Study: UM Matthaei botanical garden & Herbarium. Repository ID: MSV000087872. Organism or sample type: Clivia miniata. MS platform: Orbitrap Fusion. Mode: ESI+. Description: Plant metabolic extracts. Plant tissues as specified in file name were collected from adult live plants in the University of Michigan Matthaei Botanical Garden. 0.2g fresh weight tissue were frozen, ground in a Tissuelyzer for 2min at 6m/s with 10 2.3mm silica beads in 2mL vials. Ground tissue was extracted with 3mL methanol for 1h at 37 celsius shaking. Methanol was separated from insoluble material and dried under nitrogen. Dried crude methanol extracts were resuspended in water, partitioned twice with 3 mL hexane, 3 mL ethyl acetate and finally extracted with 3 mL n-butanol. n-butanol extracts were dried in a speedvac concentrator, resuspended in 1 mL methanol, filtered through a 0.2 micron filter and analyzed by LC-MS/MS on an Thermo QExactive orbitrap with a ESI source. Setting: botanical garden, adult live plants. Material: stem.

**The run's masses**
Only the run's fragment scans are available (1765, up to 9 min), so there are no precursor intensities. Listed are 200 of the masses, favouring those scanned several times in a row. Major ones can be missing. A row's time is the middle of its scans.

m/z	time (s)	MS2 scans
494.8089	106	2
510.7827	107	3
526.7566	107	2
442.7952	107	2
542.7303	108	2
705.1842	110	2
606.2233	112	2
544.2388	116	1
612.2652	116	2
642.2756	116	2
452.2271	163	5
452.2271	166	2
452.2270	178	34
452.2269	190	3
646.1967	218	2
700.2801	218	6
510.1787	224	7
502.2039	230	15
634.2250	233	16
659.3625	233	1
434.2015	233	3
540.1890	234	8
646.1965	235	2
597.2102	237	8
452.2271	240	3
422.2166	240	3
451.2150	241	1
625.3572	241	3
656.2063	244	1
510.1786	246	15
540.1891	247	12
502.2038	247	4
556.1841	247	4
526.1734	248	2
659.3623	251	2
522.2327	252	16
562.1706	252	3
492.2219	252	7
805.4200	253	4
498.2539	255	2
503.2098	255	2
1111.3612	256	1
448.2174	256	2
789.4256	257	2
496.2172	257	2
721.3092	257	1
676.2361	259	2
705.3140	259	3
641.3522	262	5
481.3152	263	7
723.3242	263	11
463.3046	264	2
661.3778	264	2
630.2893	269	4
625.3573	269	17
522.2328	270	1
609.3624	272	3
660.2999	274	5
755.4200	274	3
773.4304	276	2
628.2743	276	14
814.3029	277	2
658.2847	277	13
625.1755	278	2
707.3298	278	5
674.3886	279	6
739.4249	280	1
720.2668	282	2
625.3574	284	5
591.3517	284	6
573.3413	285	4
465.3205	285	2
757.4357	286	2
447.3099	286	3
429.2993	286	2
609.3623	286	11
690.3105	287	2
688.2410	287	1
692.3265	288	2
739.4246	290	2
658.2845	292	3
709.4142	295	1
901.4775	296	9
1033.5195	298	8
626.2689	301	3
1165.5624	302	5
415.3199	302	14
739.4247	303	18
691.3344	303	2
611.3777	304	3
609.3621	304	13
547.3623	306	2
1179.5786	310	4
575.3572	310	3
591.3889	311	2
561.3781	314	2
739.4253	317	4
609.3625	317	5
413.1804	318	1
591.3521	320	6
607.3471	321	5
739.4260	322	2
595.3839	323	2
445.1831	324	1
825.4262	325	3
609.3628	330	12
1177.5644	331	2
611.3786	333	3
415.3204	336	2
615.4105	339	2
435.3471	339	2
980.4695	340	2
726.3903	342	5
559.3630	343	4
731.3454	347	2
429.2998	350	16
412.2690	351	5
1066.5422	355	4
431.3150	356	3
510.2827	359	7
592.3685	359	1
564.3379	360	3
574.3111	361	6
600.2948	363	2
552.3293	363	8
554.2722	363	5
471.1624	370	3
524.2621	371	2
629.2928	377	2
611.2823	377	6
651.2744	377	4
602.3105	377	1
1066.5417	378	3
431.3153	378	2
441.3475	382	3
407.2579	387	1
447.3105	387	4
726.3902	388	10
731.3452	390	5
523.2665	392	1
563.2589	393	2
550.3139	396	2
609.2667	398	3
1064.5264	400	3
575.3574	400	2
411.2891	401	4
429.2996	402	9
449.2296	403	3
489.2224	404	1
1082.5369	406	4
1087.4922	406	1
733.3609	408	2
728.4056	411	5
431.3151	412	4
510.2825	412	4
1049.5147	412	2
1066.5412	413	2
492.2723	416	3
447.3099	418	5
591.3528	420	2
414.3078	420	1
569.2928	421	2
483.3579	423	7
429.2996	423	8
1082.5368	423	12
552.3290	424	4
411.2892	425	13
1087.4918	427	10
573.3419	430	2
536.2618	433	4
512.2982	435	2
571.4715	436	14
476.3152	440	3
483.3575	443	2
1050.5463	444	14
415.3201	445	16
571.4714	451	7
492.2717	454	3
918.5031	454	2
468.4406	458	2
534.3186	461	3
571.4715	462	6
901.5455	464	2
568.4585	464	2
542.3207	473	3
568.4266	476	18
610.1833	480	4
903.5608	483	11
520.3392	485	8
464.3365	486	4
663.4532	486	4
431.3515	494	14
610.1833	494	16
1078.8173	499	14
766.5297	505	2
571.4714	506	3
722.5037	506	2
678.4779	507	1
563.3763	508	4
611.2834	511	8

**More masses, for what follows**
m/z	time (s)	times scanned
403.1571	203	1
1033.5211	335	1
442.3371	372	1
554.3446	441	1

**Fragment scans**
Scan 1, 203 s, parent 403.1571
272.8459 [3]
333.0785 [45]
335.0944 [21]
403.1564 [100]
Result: Precursor loses C5H8 to 335.0944. [M+Na]+ of C16H28O10; probably C=CC(C)(C)OC1OC(COC2OCC(O)(CO)C2O)C(O)C(O)C1O or a near isomer.
Structure candidates for C16H28O10 [M+Na]+, most likely first: 42% C=CC(C)(C)OC1OC(COC2OCC(O)(CO)C2O)C(O)C(O)C1O; 58% something else

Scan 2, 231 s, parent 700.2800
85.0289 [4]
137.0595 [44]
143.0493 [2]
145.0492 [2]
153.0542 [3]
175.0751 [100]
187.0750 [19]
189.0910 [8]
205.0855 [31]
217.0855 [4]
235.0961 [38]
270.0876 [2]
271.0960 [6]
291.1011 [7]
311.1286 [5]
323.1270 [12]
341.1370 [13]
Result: [M+NH4]+, C32H42O16, COc1cc(C2OCC3C(c4ccc(OC5OC(CO)C(O)C(O)C5O)c(OC)c4)OCC23)ccc1OC1OC(CO)C(O)C(O)C1O, Pinoresinol diglucoside [level 2] Stereochemistry is not determined.

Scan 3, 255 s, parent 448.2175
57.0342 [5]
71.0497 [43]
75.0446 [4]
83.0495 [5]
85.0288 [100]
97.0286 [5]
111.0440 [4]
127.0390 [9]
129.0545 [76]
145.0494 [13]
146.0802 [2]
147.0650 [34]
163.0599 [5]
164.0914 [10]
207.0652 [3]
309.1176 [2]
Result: Tentatively CC1OC(OC2C(O)C(CO)OC(OCCc3ccccc3)C2O)C(O)C(O)C1O or a related isomer (C20H30O10, [M+NH4]+).

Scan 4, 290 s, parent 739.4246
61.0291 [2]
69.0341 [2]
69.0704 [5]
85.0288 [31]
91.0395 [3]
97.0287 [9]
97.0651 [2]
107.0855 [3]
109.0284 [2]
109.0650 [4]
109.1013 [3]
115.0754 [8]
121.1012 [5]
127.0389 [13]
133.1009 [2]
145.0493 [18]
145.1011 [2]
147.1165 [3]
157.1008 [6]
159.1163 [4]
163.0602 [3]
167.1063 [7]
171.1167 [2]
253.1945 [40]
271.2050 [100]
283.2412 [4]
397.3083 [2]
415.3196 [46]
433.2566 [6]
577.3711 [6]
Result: Precursor loses C12H20O10 to 415.3196. Tentatively Funkioside C, CC1CCC2(OC1)OC1CC3C4CC=C5CC(OC6OC(CO)C(OC7OC(CO)C(O)C(O)C7O)C(O)C6O)CCC5(C)C4CCC3(C)C1C2C or a related isomer (C39H62O13, [M+H]+).
Structure candidates, most likely first: 9% Funkioside C, CC1CCC2(OC1)OC1CC3C4CC=C5CC(OC6OC(CO)C(OC7OC(CO)C(O)C(O)C7O)C(O)C6O)CCC5(C)C4CCC3(C)C1C2C as [M+H]+; 5% Melongoside F, CC1CCC2(OC1)OC1CC3C4CC=C5CC(OC6OC(CO)C(O)C(O)C6OC6OC(CO)C(O)C(O)C6O)CCC5(C)C4CCC3(C)C1C2C as [M+H]+; 3% CC1CCC2(OC1)OC1CC3C4CC=C5CC(OC6OC(CO)C(O)C(OC7OC(CO)C(O)C(O)C7O)C6O)CCC5(C)C4CCC3(C)C1C2C as [M+H]+; 3% CC1CCC2(OC1)OC1C(O)C3C4CCC5CC(OC6OC(CO)C(O)C(O)C6OC6OC(CO)C(O)C(O)C6O)CCC5(C)C4CCC3(C)C1C2C as [M+H-H2O]+; 3% CC(CCC1(O)OC2CC3C4CC=C5CC(OC6OC(CO)C(O)C(O)C6O)CCC5(C)C4CCC3(C)C2C1C)COC1OC(CO)C(O)C(O)C1O as [M+H-H2O]+; 77% something else

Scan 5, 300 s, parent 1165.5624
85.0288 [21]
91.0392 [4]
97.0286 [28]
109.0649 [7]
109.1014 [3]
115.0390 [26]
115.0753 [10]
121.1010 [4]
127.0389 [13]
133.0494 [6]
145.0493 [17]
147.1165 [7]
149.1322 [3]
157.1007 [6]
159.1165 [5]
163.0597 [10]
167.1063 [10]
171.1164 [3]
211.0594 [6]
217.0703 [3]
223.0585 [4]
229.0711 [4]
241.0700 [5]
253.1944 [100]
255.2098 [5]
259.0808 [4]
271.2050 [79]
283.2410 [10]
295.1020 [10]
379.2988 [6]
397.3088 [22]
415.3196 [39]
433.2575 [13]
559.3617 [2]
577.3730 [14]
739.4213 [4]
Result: Tentatively CC1CCC2(OC1)OC1CC3C4CC=C5CC(OC6OC(CO)C(OC7OC(CO)C(O)C(OC8OCC(O)C(O)C8O)C7OC7OC(CO)C(O)C(OC8OCC(O)C(O)C8O)C7O)C(O)C6O)CCC5(C)C4CCC3(C)C1C2C or a related isomer (C55H88O26, [M+H]+).

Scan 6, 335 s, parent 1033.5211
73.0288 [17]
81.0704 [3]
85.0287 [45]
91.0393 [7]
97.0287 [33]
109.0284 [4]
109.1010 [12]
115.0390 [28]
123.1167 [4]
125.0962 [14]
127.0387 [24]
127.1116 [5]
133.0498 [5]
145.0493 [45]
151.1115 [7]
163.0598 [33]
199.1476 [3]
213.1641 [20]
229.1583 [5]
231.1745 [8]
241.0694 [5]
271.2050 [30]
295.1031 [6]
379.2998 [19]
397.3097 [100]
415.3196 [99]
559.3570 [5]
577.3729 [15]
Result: Tentatively CC(CCC1(O)OC2CC3C4CC=C5CC(OC6OC(CO)C(OC7OC(CO)C(O)C(OC8OCC(O)C(O)C8O)C7O)C(O)C6O)CCC5(C)C4CCC3(C)C2C1C)COC1OC(CO)C(O)C(O)C1O or a related isomer (C50H82O23, [M+H-H2O]+).
Structure candidates, most likely first: 7% CC(CCC1(O)OC2CC3C4CC=C5CC(OC6OC(CO)C(OC7OC(CO)C(O)C(OC8OCC(O)C(O)C8O)C7O)C(O)C6O)CCC5(C)C4CCC3(C)C2C1C)COC1OC(CO)C(O)C(O)C1O as [M+H-H2O]+; 4% CC(CO)CCC1(O)OC2CC3C4CC=C5CC(OC6OC(CO)C(OC7OC(CO)C(O)C(OC8OCC(O)C(O)C8O)C7OC7OC(CO)C(O)C(O)C7O)C(O)C6O)CCC5(C)C4CCC3(C)C2C1C as [M+H-H2O]+; 4% CC1CCC2(OC1)OC1CC3C4CC=C5CC(OC6OC(CO)C(OC7OC(CO)C(O)C(OC8OCC(O)C(O)C8O)C7OC7OC(CO)C(O)C(O)C7O)C(O)C6O)CCC5(C)C4CCC3(C)C1C2C as [M+H]+; 85% something else

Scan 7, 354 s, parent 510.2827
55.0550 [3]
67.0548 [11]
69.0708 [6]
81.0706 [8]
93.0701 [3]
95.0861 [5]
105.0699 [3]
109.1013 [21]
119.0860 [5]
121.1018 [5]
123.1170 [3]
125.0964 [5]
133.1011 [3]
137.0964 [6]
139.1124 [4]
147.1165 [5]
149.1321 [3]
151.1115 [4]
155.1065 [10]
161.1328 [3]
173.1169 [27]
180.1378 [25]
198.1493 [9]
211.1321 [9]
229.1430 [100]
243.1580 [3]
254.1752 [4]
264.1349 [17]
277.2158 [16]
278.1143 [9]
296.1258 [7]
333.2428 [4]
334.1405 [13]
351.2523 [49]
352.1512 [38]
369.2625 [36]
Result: Precursor loses C2H8NO4P to 369.2625. Tentatively the lipid LPE 18:2;O2 (C23H44NO9P, [M+H]+). Another ion of the same compound would help confirm this.

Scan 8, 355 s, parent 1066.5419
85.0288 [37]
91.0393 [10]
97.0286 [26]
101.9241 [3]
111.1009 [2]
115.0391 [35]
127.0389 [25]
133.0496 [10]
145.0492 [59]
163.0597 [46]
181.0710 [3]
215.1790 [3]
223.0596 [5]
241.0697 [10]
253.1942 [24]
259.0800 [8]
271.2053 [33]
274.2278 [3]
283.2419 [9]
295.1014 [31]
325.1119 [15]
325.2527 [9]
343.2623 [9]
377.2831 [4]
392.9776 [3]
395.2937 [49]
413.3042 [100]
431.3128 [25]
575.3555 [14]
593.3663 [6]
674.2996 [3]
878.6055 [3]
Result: Tentatively Terrestrosin D, CC1CCC2(OC1)OC1CC3C4CCC5CC(OC6OC(CO)C(OC7OC(CO)C(O)C(OC8OCC(O)C(O)C8O)C7OC7OC(CO)C(O)C(O)C7O)C(O)C6O)CCC5(C)C4CC(=O)C3(C)C1C2C or a related isomer (C50H80O23, [M+NH4]+). Class: Steroids and steroid derivatives.

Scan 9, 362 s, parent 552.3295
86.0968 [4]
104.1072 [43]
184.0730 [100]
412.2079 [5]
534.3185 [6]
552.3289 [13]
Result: Tentatively the lipid LPC 18:2;O2 (C26H50NO9P, [M+H]+).

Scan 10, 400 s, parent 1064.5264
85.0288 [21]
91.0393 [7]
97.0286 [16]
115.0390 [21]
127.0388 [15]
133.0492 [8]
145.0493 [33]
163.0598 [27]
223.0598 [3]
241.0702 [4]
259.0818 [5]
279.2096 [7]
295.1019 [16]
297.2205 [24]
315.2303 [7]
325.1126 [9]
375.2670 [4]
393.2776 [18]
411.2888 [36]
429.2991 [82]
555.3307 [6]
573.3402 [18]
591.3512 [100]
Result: Tentatively CC1CCC2(OC1)OC1CC3C4CC=C5CC(OC6OC(CO)C(OC7OC(CO)C(O)C(OC8OCC(O)C(O)C8O)C7OC7OC(CO)C(O)C(O)C7O)C(O)C6O)CCC5(C)C4CC(=O)C3(C)C1C2C or a related isomer (C50H78O23, [M+NH4]+).

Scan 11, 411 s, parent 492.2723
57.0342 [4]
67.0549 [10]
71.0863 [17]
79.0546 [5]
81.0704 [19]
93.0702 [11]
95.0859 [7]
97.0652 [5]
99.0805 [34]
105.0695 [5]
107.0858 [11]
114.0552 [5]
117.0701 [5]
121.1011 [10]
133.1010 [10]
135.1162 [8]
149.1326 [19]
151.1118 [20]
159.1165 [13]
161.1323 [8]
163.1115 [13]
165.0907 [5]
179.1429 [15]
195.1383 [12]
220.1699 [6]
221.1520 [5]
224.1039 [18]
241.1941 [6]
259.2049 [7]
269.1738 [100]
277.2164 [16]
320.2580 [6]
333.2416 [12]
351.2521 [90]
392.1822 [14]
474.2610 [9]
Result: Precursor loses C2H8NO4P to 351.2521. Tentatively the lipid LPE 18:3;O (C23H42NO8P, [M+H]+).

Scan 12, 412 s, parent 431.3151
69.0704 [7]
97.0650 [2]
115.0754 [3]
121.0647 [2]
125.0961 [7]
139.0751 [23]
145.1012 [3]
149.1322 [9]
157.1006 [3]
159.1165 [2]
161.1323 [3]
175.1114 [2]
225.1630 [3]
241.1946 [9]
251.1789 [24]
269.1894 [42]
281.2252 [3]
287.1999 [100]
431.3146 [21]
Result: Ruscogenin, C27H42O4, [M+H]+, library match (level 2). SMILES CC1CCC2(OC1)OC1CC3C4CC=C5CC(O)CC(O)C5(C)C4CCC3(C)C1C2C

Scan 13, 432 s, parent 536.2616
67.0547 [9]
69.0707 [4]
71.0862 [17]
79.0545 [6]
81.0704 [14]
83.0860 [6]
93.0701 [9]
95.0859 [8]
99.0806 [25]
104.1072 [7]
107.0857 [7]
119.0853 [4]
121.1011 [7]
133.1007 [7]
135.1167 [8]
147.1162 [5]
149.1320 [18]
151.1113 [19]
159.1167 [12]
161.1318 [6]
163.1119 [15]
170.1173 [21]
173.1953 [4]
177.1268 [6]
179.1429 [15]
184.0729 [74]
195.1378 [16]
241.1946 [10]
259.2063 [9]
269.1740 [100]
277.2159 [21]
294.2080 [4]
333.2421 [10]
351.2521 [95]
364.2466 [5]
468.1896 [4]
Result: Tentatively the lipid PS 18:2 (C24H42NO10P, [M+H]+).

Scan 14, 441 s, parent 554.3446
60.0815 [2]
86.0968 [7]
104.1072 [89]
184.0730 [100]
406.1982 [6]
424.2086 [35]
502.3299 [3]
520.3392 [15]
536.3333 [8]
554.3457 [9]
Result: Tentatively the lipid PC 18:0;O (C26H52NO9P, [M+H]+).

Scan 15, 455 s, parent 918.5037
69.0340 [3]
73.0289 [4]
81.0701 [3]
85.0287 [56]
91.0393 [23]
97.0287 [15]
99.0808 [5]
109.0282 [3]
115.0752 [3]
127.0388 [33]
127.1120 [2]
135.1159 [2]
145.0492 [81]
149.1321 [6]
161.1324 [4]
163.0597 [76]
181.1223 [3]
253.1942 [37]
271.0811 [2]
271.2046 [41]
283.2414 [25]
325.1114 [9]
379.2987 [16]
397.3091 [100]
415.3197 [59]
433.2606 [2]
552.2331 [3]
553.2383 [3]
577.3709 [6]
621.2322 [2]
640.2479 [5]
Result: Tentatively CC1CCC2(OC1)OC1CC3C4CC=C5CC(OC6OC(CO)C(OC7OC(CO)C(O)C(O)C7OC7OC(CO)C(O)C(O)C7O)C(O)C6O)CCC5(C)C4CCC3(C)C1C2C or a related isomer (C45H72O18, [M+NH4]+).

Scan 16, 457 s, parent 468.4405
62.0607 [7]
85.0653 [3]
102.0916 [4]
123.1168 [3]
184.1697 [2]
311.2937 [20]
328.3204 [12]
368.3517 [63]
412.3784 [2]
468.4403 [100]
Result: [M+H]+ of C29H57NO3; probably CCCCCCCCCCCCCCCCCC(=O)OCCN1C(C)(C)CC(O)CC1(C)C or a near isomer.

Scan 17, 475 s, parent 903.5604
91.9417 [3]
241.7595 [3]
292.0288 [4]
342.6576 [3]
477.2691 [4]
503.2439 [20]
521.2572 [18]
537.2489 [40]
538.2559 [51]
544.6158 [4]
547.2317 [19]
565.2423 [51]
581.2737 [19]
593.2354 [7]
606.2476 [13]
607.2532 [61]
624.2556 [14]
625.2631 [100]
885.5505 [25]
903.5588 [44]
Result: Precursor loses H2O to 885.5505. Tentatively C=Cc1c(C)c2cc3nc(c4c5nc(cc6[nH]c(cc1[nH]2)c(C)c6CC)C(C)=C5C(=O)OC4(O)C(=O)OC)C(CCC(=O)OCC=C(C)CCCC(C)CCCC(C)CCCC(C)C)C3C or a related isomer (C55H74N4O7, [M+H]+).

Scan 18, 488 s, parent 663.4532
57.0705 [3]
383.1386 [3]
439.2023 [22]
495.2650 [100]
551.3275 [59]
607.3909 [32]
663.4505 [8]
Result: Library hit: Tris(2,4-di-tert-butylphenyl)phosphate; C42H63O4P; [M+H]+; CC(C)(C)c1ccc(OP(=O)(Oc2ccc(C(C)(C)C)cc2C(C)(C)C)Oc2ccc(C(C)(C)C)cc2C(C)(C)C)c(C(C)(C)C)c1.

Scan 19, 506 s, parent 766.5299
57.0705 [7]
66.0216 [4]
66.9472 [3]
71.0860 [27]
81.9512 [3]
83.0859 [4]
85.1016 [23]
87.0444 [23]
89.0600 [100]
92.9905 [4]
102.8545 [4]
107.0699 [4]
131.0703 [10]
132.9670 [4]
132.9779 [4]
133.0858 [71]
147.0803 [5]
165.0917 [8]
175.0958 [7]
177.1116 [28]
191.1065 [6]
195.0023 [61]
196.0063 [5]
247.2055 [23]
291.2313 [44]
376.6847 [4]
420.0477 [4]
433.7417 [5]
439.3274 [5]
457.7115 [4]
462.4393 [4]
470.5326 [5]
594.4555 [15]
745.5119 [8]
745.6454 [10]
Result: Tentatively CCCCCCCCCc1ccc(OCCOCCOCCOCCOCCOCCOCCOCCOCCOCCOCCOCCO)cc1 or a related isomer (C39H72O13, [M+NH4]+).
Structure candidates for C39H72O13 [M+NH4]+, most likely first: 34% CCCCCCCCCc1ccc(OCCOCCOCCOCCOCCOCCOCCOCCOCCOCCOCCOCCO)cc1; 10% CCCCCCC(C)(C)c1ccc(OCCOCCOCCOCCOCCOCCOCCOCCOCCOCCOCCOCCO)cc1; 6% CCC(C)CCC(CC)c1ccc(OCCOCCOCCOCCOCCOCCOCCOCCOCCOCCOCCOCCO)cc1; 3% CCCCC(CCCC)c1ccc(OCCOCCOCCOCCOCCOCCOCCOCCOCCOCCOCCOCCO)cc1; 47% something else

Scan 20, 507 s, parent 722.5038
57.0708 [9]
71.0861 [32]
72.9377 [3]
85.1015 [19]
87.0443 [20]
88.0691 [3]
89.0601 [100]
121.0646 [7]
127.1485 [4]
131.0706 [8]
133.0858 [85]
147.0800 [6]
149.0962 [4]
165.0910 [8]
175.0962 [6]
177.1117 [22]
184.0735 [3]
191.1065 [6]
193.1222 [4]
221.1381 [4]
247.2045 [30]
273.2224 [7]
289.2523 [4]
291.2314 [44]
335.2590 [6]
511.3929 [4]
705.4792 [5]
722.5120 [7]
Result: Tentatively CCCCCCCCCc1ccc(OCCOCCOCCOCCOCCOCCOCCOCCOCCOCCOCCO)cc1 or a related isomer (C37H68O12, [M+NH4]+). Class: Phenol ethers.
Structure candidates for C37H68O12 [M+NH4]+, most likely first: 37% CCCCCCCCCc1ccc(OCCOCCOCCOCCOCCOCCOCCOCCOCCOCCOCCO)cc1; 11% CCCCCCC(C)(C)c1ccc(OCCOCCOCCOCCOCCOCCOCCOCCOCCOCCOCCO)cc1; 6% CCC(C)CCC(CC)c1ccc(OCCOCCOCCOCCOCCOCCOCCOCCOCCOCCOCCO)cc1; 46% something else

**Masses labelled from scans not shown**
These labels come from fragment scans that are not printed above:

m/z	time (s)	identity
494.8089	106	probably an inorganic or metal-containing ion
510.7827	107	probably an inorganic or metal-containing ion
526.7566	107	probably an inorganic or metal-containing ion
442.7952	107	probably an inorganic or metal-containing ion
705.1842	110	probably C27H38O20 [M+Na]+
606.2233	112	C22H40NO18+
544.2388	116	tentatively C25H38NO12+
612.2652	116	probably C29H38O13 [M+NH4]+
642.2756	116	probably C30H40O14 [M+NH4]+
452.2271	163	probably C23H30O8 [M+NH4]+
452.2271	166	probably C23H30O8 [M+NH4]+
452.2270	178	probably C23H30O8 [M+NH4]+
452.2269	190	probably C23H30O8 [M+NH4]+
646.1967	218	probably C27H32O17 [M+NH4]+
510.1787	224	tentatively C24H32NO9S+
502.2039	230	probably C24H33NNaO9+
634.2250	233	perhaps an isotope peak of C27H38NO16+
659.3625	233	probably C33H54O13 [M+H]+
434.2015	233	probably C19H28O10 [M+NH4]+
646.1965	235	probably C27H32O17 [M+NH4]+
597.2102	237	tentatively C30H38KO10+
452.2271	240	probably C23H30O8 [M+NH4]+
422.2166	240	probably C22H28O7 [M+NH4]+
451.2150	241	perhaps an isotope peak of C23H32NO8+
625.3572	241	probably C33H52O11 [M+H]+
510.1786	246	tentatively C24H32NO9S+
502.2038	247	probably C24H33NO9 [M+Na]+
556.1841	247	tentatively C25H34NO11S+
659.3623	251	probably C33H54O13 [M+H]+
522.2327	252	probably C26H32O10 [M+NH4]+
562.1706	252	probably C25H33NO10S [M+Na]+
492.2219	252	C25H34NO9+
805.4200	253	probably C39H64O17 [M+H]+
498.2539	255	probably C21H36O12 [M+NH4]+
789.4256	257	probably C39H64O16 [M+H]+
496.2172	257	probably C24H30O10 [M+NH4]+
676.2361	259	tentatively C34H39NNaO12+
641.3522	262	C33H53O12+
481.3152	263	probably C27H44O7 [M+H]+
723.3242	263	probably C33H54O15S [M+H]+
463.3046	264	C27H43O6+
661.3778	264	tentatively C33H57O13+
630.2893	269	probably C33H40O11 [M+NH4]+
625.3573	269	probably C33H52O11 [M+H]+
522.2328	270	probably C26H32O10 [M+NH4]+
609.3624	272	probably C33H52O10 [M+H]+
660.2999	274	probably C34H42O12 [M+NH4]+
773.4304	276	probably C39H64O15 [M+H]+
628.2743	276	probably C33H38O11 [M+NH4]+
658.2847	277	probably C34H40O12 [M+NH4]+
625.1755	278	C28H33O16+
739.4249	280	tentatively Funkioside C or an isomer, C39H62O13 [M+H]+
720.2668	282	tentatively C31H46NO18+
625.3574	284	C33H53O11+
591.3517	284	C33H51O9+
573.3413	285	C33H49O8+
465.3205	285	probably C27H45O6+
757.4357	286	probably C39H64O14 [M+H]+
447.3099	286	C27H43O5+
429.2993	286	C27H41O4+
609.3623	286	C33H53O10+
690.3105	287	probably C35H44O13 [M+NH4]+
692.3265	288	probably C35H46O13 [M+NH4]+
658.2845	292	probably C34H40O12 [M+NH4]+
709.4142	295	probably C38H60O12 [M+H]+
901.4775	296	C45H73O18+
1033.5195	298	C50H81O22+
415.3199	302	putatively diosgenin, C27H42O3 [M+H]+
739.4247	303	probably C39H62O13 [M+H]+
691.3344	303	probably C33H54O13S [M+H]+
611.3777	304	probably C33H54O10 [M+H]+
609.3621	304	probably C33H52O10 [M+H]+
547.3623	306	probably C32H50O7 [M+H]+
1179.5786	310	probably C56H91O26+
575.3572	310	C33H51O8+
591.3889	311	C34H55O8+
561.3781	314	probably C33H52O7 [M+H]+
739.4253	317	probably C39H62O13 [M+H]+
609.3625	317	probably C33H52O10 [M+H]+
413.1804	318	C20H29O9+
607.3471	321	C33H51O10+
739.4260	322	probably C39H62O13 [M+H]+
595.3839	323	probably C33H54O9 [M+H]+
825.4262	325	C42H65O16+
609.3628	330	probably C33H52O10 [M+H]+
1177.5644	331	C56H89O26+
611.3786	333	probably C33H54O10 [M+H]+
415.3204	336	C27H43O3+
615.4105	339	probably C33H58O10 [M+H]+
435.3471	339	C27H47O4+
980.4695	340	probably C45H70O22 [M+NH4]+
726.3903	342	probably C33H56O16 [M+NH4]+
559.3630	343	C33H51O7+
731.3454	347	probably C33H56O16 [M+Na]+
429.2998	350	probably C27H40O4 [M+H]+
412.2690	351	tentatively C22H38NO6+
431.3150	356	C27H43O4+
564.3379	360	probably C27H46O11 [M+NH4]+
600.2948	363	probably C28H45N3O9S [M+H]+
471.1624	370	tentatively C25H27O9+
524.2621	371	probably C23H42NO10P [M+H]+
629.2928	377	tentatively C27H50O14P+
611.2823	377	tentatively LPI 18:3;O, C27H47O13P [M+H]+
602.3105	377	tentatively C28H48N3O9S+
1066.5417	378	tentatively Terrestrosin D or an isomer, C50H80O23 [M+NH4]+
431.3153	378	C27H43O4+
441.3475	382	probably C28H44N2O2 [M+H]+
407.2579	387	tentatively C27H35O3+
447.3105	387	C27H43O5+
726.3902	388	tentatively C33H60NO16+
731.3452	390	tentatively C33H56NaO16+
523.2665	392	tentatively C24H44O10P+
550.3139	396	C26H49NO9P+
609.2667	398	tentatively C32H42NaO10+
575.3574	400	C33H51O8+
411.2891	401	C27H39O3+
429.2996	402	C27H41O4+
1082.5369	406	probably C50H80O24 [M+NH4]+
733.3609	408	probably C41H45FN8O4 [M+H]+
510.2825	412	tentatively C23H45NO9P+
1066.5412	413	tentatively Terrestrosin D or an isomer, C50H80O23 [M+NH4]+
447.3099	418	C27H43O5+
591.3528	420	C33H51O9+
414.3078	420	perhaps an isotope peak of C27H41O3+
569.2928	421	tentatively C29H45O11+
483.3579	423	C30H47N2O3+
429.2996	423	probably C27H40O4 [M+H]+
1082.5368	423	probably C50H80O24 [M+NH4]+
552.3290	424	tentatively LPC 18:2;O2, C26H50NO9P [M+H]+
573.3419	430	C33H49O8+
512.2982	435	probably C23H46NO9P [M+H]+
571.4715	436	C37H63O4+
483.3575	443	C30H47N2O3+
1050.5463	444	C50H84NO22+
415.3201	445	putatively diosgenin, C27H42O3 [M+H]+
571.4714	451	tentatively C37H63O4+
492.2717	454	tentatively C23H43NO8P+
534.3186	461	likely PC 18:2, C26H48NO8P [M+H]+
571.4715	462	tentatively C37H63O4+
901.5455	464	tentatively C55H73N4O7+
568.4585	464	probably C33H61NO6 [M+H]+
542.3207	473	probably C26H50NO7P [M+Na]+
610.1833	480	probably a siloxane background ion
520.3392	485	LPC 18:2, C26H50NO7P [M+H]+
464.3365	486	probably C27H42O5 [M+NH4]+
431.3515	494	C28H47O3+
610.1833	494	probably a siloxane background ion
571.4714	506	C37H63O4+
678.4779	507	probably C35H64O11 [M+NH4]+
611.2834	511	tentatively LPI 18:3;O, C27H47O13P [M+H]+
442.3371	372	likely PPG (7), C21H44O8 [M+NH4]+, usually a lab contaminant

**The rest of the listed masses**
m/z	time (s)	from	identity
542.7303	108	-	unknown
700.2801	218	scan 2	putatively Pinoresinol diglucoside or an isomer, C32H42O16 [M+NH4]+
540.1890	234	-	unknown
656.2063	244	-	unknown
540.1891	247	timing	probably [M+H]+ of the molecule that gives 562.1706 (C25H33NO10S)
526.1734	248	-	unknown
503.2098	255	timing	probably [M+Na]+ of the molecule that gives 498.2539 (C21H36O12)
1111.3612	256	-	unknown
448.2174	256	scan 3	tentatively CC1OC(OC2C(O)C(CO)OC(OCCc3ccccc3)C2O)C(O)C(O)C1O or an isomer, C20H30O10 [M+NH4]+
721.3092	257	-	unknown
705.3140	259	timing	probably [M+H-H2O]+ of the molecule that gives 723.3242 (C33H54O15S)
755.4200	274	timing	probably [M+H-H2O]+ of the molecule that gives 773.4304 (C39H64O15)
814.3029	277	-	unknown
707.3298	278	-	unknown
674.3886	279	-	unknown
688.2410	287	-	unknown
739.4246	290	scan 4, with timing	tentatively Funkioside C or an isomer, C39H62O13 [M+H]+, though it may just be [M+H-H2O]+ of the molecule that gives 757.4357 (C39H64O14)
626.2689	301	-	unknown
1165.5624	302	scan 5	tentatively CC1CCC2(OC1)OC1CC3C4CC=C5CC(OC6OC(CO)C(OC7OC(CO)C(O)C(OC8OCC(O)C(O)C8O)C7OC7OC(CO)C(O)C(OC8OCC(O)C(O)C8O)C7O)C(O)C6O)CCC5(C)C4CCC3(C)C1C2C or an isomer, C55H88O26 [M+H]+
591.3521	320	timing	probably [M+H-H2O]+ of the molecule that gives 609.3625 (C33H52O10)
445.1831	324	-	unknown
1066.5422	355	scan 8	tentatively Terrestrosin D or an isomer, C50H80O23 [M+NH4]+
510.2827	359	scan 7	tentatively LPE 18:2;O2, C23H44NO9P [M+H]+
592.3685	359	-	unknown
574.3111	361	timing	probably [M+Na]+ of the molecule that gives 552.3293 (tentatively LPC 18:2;O2)
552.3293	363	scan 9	tentatively LPC 18:2;O2, C26H50NO9P [M+H]+
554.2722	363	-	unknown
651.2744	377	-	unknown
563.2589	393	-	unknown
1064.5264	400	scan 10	tentatively CC1CCC2(OC1)OC1CC3C4CC=C5CC(OC6OC(CO)C(OC7OC(CO)C(O)C(OC8OCC(O)C(O)C8O)C7OC7OC(CO)C(O)C(O)C7O)C(O)C6O)CCC5(C)C4CC(=O)C3(C)C1C2C or an isomer, C50H78O23 [M+NH4]+
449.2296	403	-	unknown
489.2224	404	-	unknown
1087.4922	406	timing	probably [M+Na]+ of the molecule that gives 1082.5369 (C50H80O24)
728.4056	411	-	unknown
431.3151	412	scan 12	putatively Ruscogenin, C27H42O4 [M+H]+
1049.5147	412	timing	probably [M+H]+ of the molecule that gives 1066.5412 (tentatively Terrestrosin D or an isomer)
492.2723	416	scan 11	tentatively LPE 18:3;O, C23H42NO8P [M+H]+
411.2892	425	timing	probably [M+H-H2O]+ of the molecule that gives 429.2996 (C27H40O4)
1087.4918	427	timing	probably [M+Na]+ of the molecule that gives 1082.5368 (C50H80O24)
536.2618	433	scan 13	tentatively PS 18:2, C24H42NO10P [M+H]+
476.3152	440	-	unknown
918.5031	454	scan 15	tentatively CC1CCC2(OC1)OC1CC3C4CC=C5CC(OC6OC(CO)C(OC7OC(CO)C(O)C(O)C7OC7OC(CO)C(O)C(O)C7O)C(O)C6O)CCC5(C)C4CCC3(C)C1C2C or an isomer, C45H72O18 [M+NH4]+
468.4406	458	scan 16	likely CCCCCCCCCCCCCCCCCC(=O)OCCN1C(C)(C)CC(O)CC1(C)C or an isomer, C29H57NO3 [M+H]+, usually a lab contaminant
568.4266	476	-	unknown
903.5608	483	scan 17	tentatively C=Cc1c(C)c2cc3nc(c4c5nc(cc6[nH]c(cc1[nH]2)c(C)c6CC)C(C)=C5C(=O)OC4(O)C(=O)OC)C(CCC(=O)OCC=C(C)CCCC(C)CCCC(C)CCCC(C)C)C3C or an isomer, C55H74N4O7 [M+H]+
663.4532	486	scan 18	putatively Tris(2,4-di-tert-butylphenyl)phosphate, C42H63O4P [M+H]+, usually a lab contaminant
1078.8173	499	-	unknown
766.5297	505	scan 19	tentatively CCCCCCCCCc1ccc(OCCOCCOCCOCCOCCOCCOCCOCCOCCOCCOCCOCCO)cc1 or an isomer, C39H72O13 [M+NH4]+, usually a lab contaminant
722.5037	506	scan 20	tentatively CCCCCCCCCc1ccc(OCCOCCOCCOCCOCCOCCOCCOCCOCCOCCOCCO)cc1 or an isomer, C37H68O12 [M+NH4]+, usually a lab contaminant
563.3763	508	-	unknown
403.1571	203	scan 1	likely C=CC(C)(C)OC1OC(COC2OCC(O)(CO)C2O)C(O)C(O)C1O or an isomer, C16H28O10 [M+Na]+
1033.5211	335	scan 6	tentatively CC(CCC1(O)OC2CC3C4CC=C5CC(OC6OC(CO)C(OC7OC(CO)C(O)C(OC8OCC(O)C(O)C8O)C7O)C(O)C6O)CCC5(C)C4CCC3(C)C2C1C)COC1OC(CO)C(O)C(O)C1O or an isomer, C50H82O23 [M+H-H2O]+
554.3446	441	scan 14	tentatively PC 18:0;O, C26H52NO9P [M+H]+

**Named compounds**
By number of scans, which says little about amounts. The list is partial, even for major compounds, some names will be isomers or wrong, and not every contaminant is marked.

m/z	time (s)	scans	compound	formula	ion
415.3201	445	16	putatively diosgenin	C27H42O3	[M+H]+
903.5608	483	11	tentatively C=Cc1c(C)c2cc3nc(c4c5nc(cc6[nH]c(cc1[nH]2)c(C)c6CC)C(C)=C5C(=O)OC4(O)C(=O)OC)C(CCC(=O)OCC=C(C)CCCC(C)CCCC(C)CCCC(C)C)C3C or an isomer	C55H74N4O7	[M+H]+
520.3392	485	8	LPC 18:2	C26H50NO7P	[M+H]+
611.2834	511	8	tentatively LPI 18:3;O	C27H47O13P	[M+H]+
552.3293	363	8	tentatively LPC 18:2;O2	C26H50NO9P	[M+H]+
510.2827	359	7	tentatively LPE 18:2;O2	C23H44NO9P	[M+H]+
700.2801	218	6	putatively Pinoresinol diglucoside or an isomer	C32H42O16	[M+NH4]+
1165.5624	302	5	tentatively CC1CCC2(OC1)OC1CC3C4CC=C5CC(OC6OC(CO)C(OC7OC(CO)C(O)C(OC8OCC(O)C(O)C8O)C7OC7OC(CO)C(O)C(OC8OCC(O)C(O)C8O)C7O)C(O)C6O)CCC5(C)C4CCC3(C)C1C2C or an isomer	C55H88O26	[M+H]+
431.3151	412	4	putatively Ruscogenin	C27H42O4	[M+H]+
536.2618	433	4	tentatively PS 18:2	C24H42NO10P	[M+H]+
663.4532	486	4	putatively Tris(2,4-di-tert-butylphenyl)phosphate, usually a lab contaminant	C42H63O4P	[M+H]+
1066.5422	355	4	tentatively Terrestrosin D or an isomer	C50H80O23	[M+NH4]+
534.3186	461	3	likely PC 18:2	C26H48NO8P	[M+H]+
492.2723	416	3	tentatively LPE 18:3;O	C23H42NO8P	[M+H]+
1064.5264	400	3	tentatively CC1CCC2(OC1)OC1CC3C4CC=C5CC(OC6OC(CO)C(OC7OC(CO)C(O)C(OC8OCC(O)C(O)C8O)C7OC7OC(CO)C(O)C(O)C7O)C(O)C6O)CCC5(C)C4CC(=O)C3(C)C1C2C or an isomer	C50H78O23	[M+NH4]+
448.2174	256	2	tentatively CC1OC(OC2C(O)C(CO)OC(OCCc3ccccc3)C2O)C(O)C(O)C1O or an isomer	C20H30O10	[M+NH4]+
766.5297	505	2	tentatively CCCCCCCCCc1ccc(OCCOCCOCCOCCOCCOCCOCCOCCOCCOCCOCCOCCO)cc1 or an isomer, usually a lab contaminant	C39H72O13	[M+NH4]+
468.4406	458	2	likely CCCCCCCCCCCCCCCCCC(=O)OCCN1C(C)(C)CC(O)CC1(C)C or an isomer, usually a lab contaminant	C29H57NO3	[M+H]+
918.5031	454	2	tentatively CC1CCC2(OC1)OC1CC3C4CC=C5CC(OC6OC(CO)C(OC7OC(CO)C(O)C(O)C7OC7OC(CO)C(O)C(O)C7O)C(O)C6O)CCC5(C)C4CCC3(C)C1C2C or an isomer	C45H72O18	[M+NH4]+
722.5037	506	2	tentatively CCCCCCCCCc1ccc(OCCOCCOCCOCCOCCOCCOCCOCCOCCOCCOCCO)cc1 or an isomer, usually a lab contaminant	C37H68O12	[M+NH4]+
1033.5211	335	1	tentatively CC(CCC1(O)OC2CC3C4CC=C5CC(OC6OC(CO)C(OC7OC(CO)C(O)C(OC8OCC(O)C(O)C8O)C7O)C(O)C6O)CCC5(C)C4CCC3(C)C2C1C)COC1OC(CO)C(O)C(O)C1O or an isomer	C50H82O23	[M+H-H2O]+
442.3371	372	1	likely PPG (7), usually a lab contaminant	C21H44O8	[M+NH4]+
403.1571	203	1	likely C=CC(C)(C)OC1OC(COC2OCC(O)(CO)C2O)C(O)C(O)C1O or an isomer	C16H28O10	[M+Na]+
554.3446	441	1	tentatively PC 18:0;O	C26H52NO9P	[M+H]+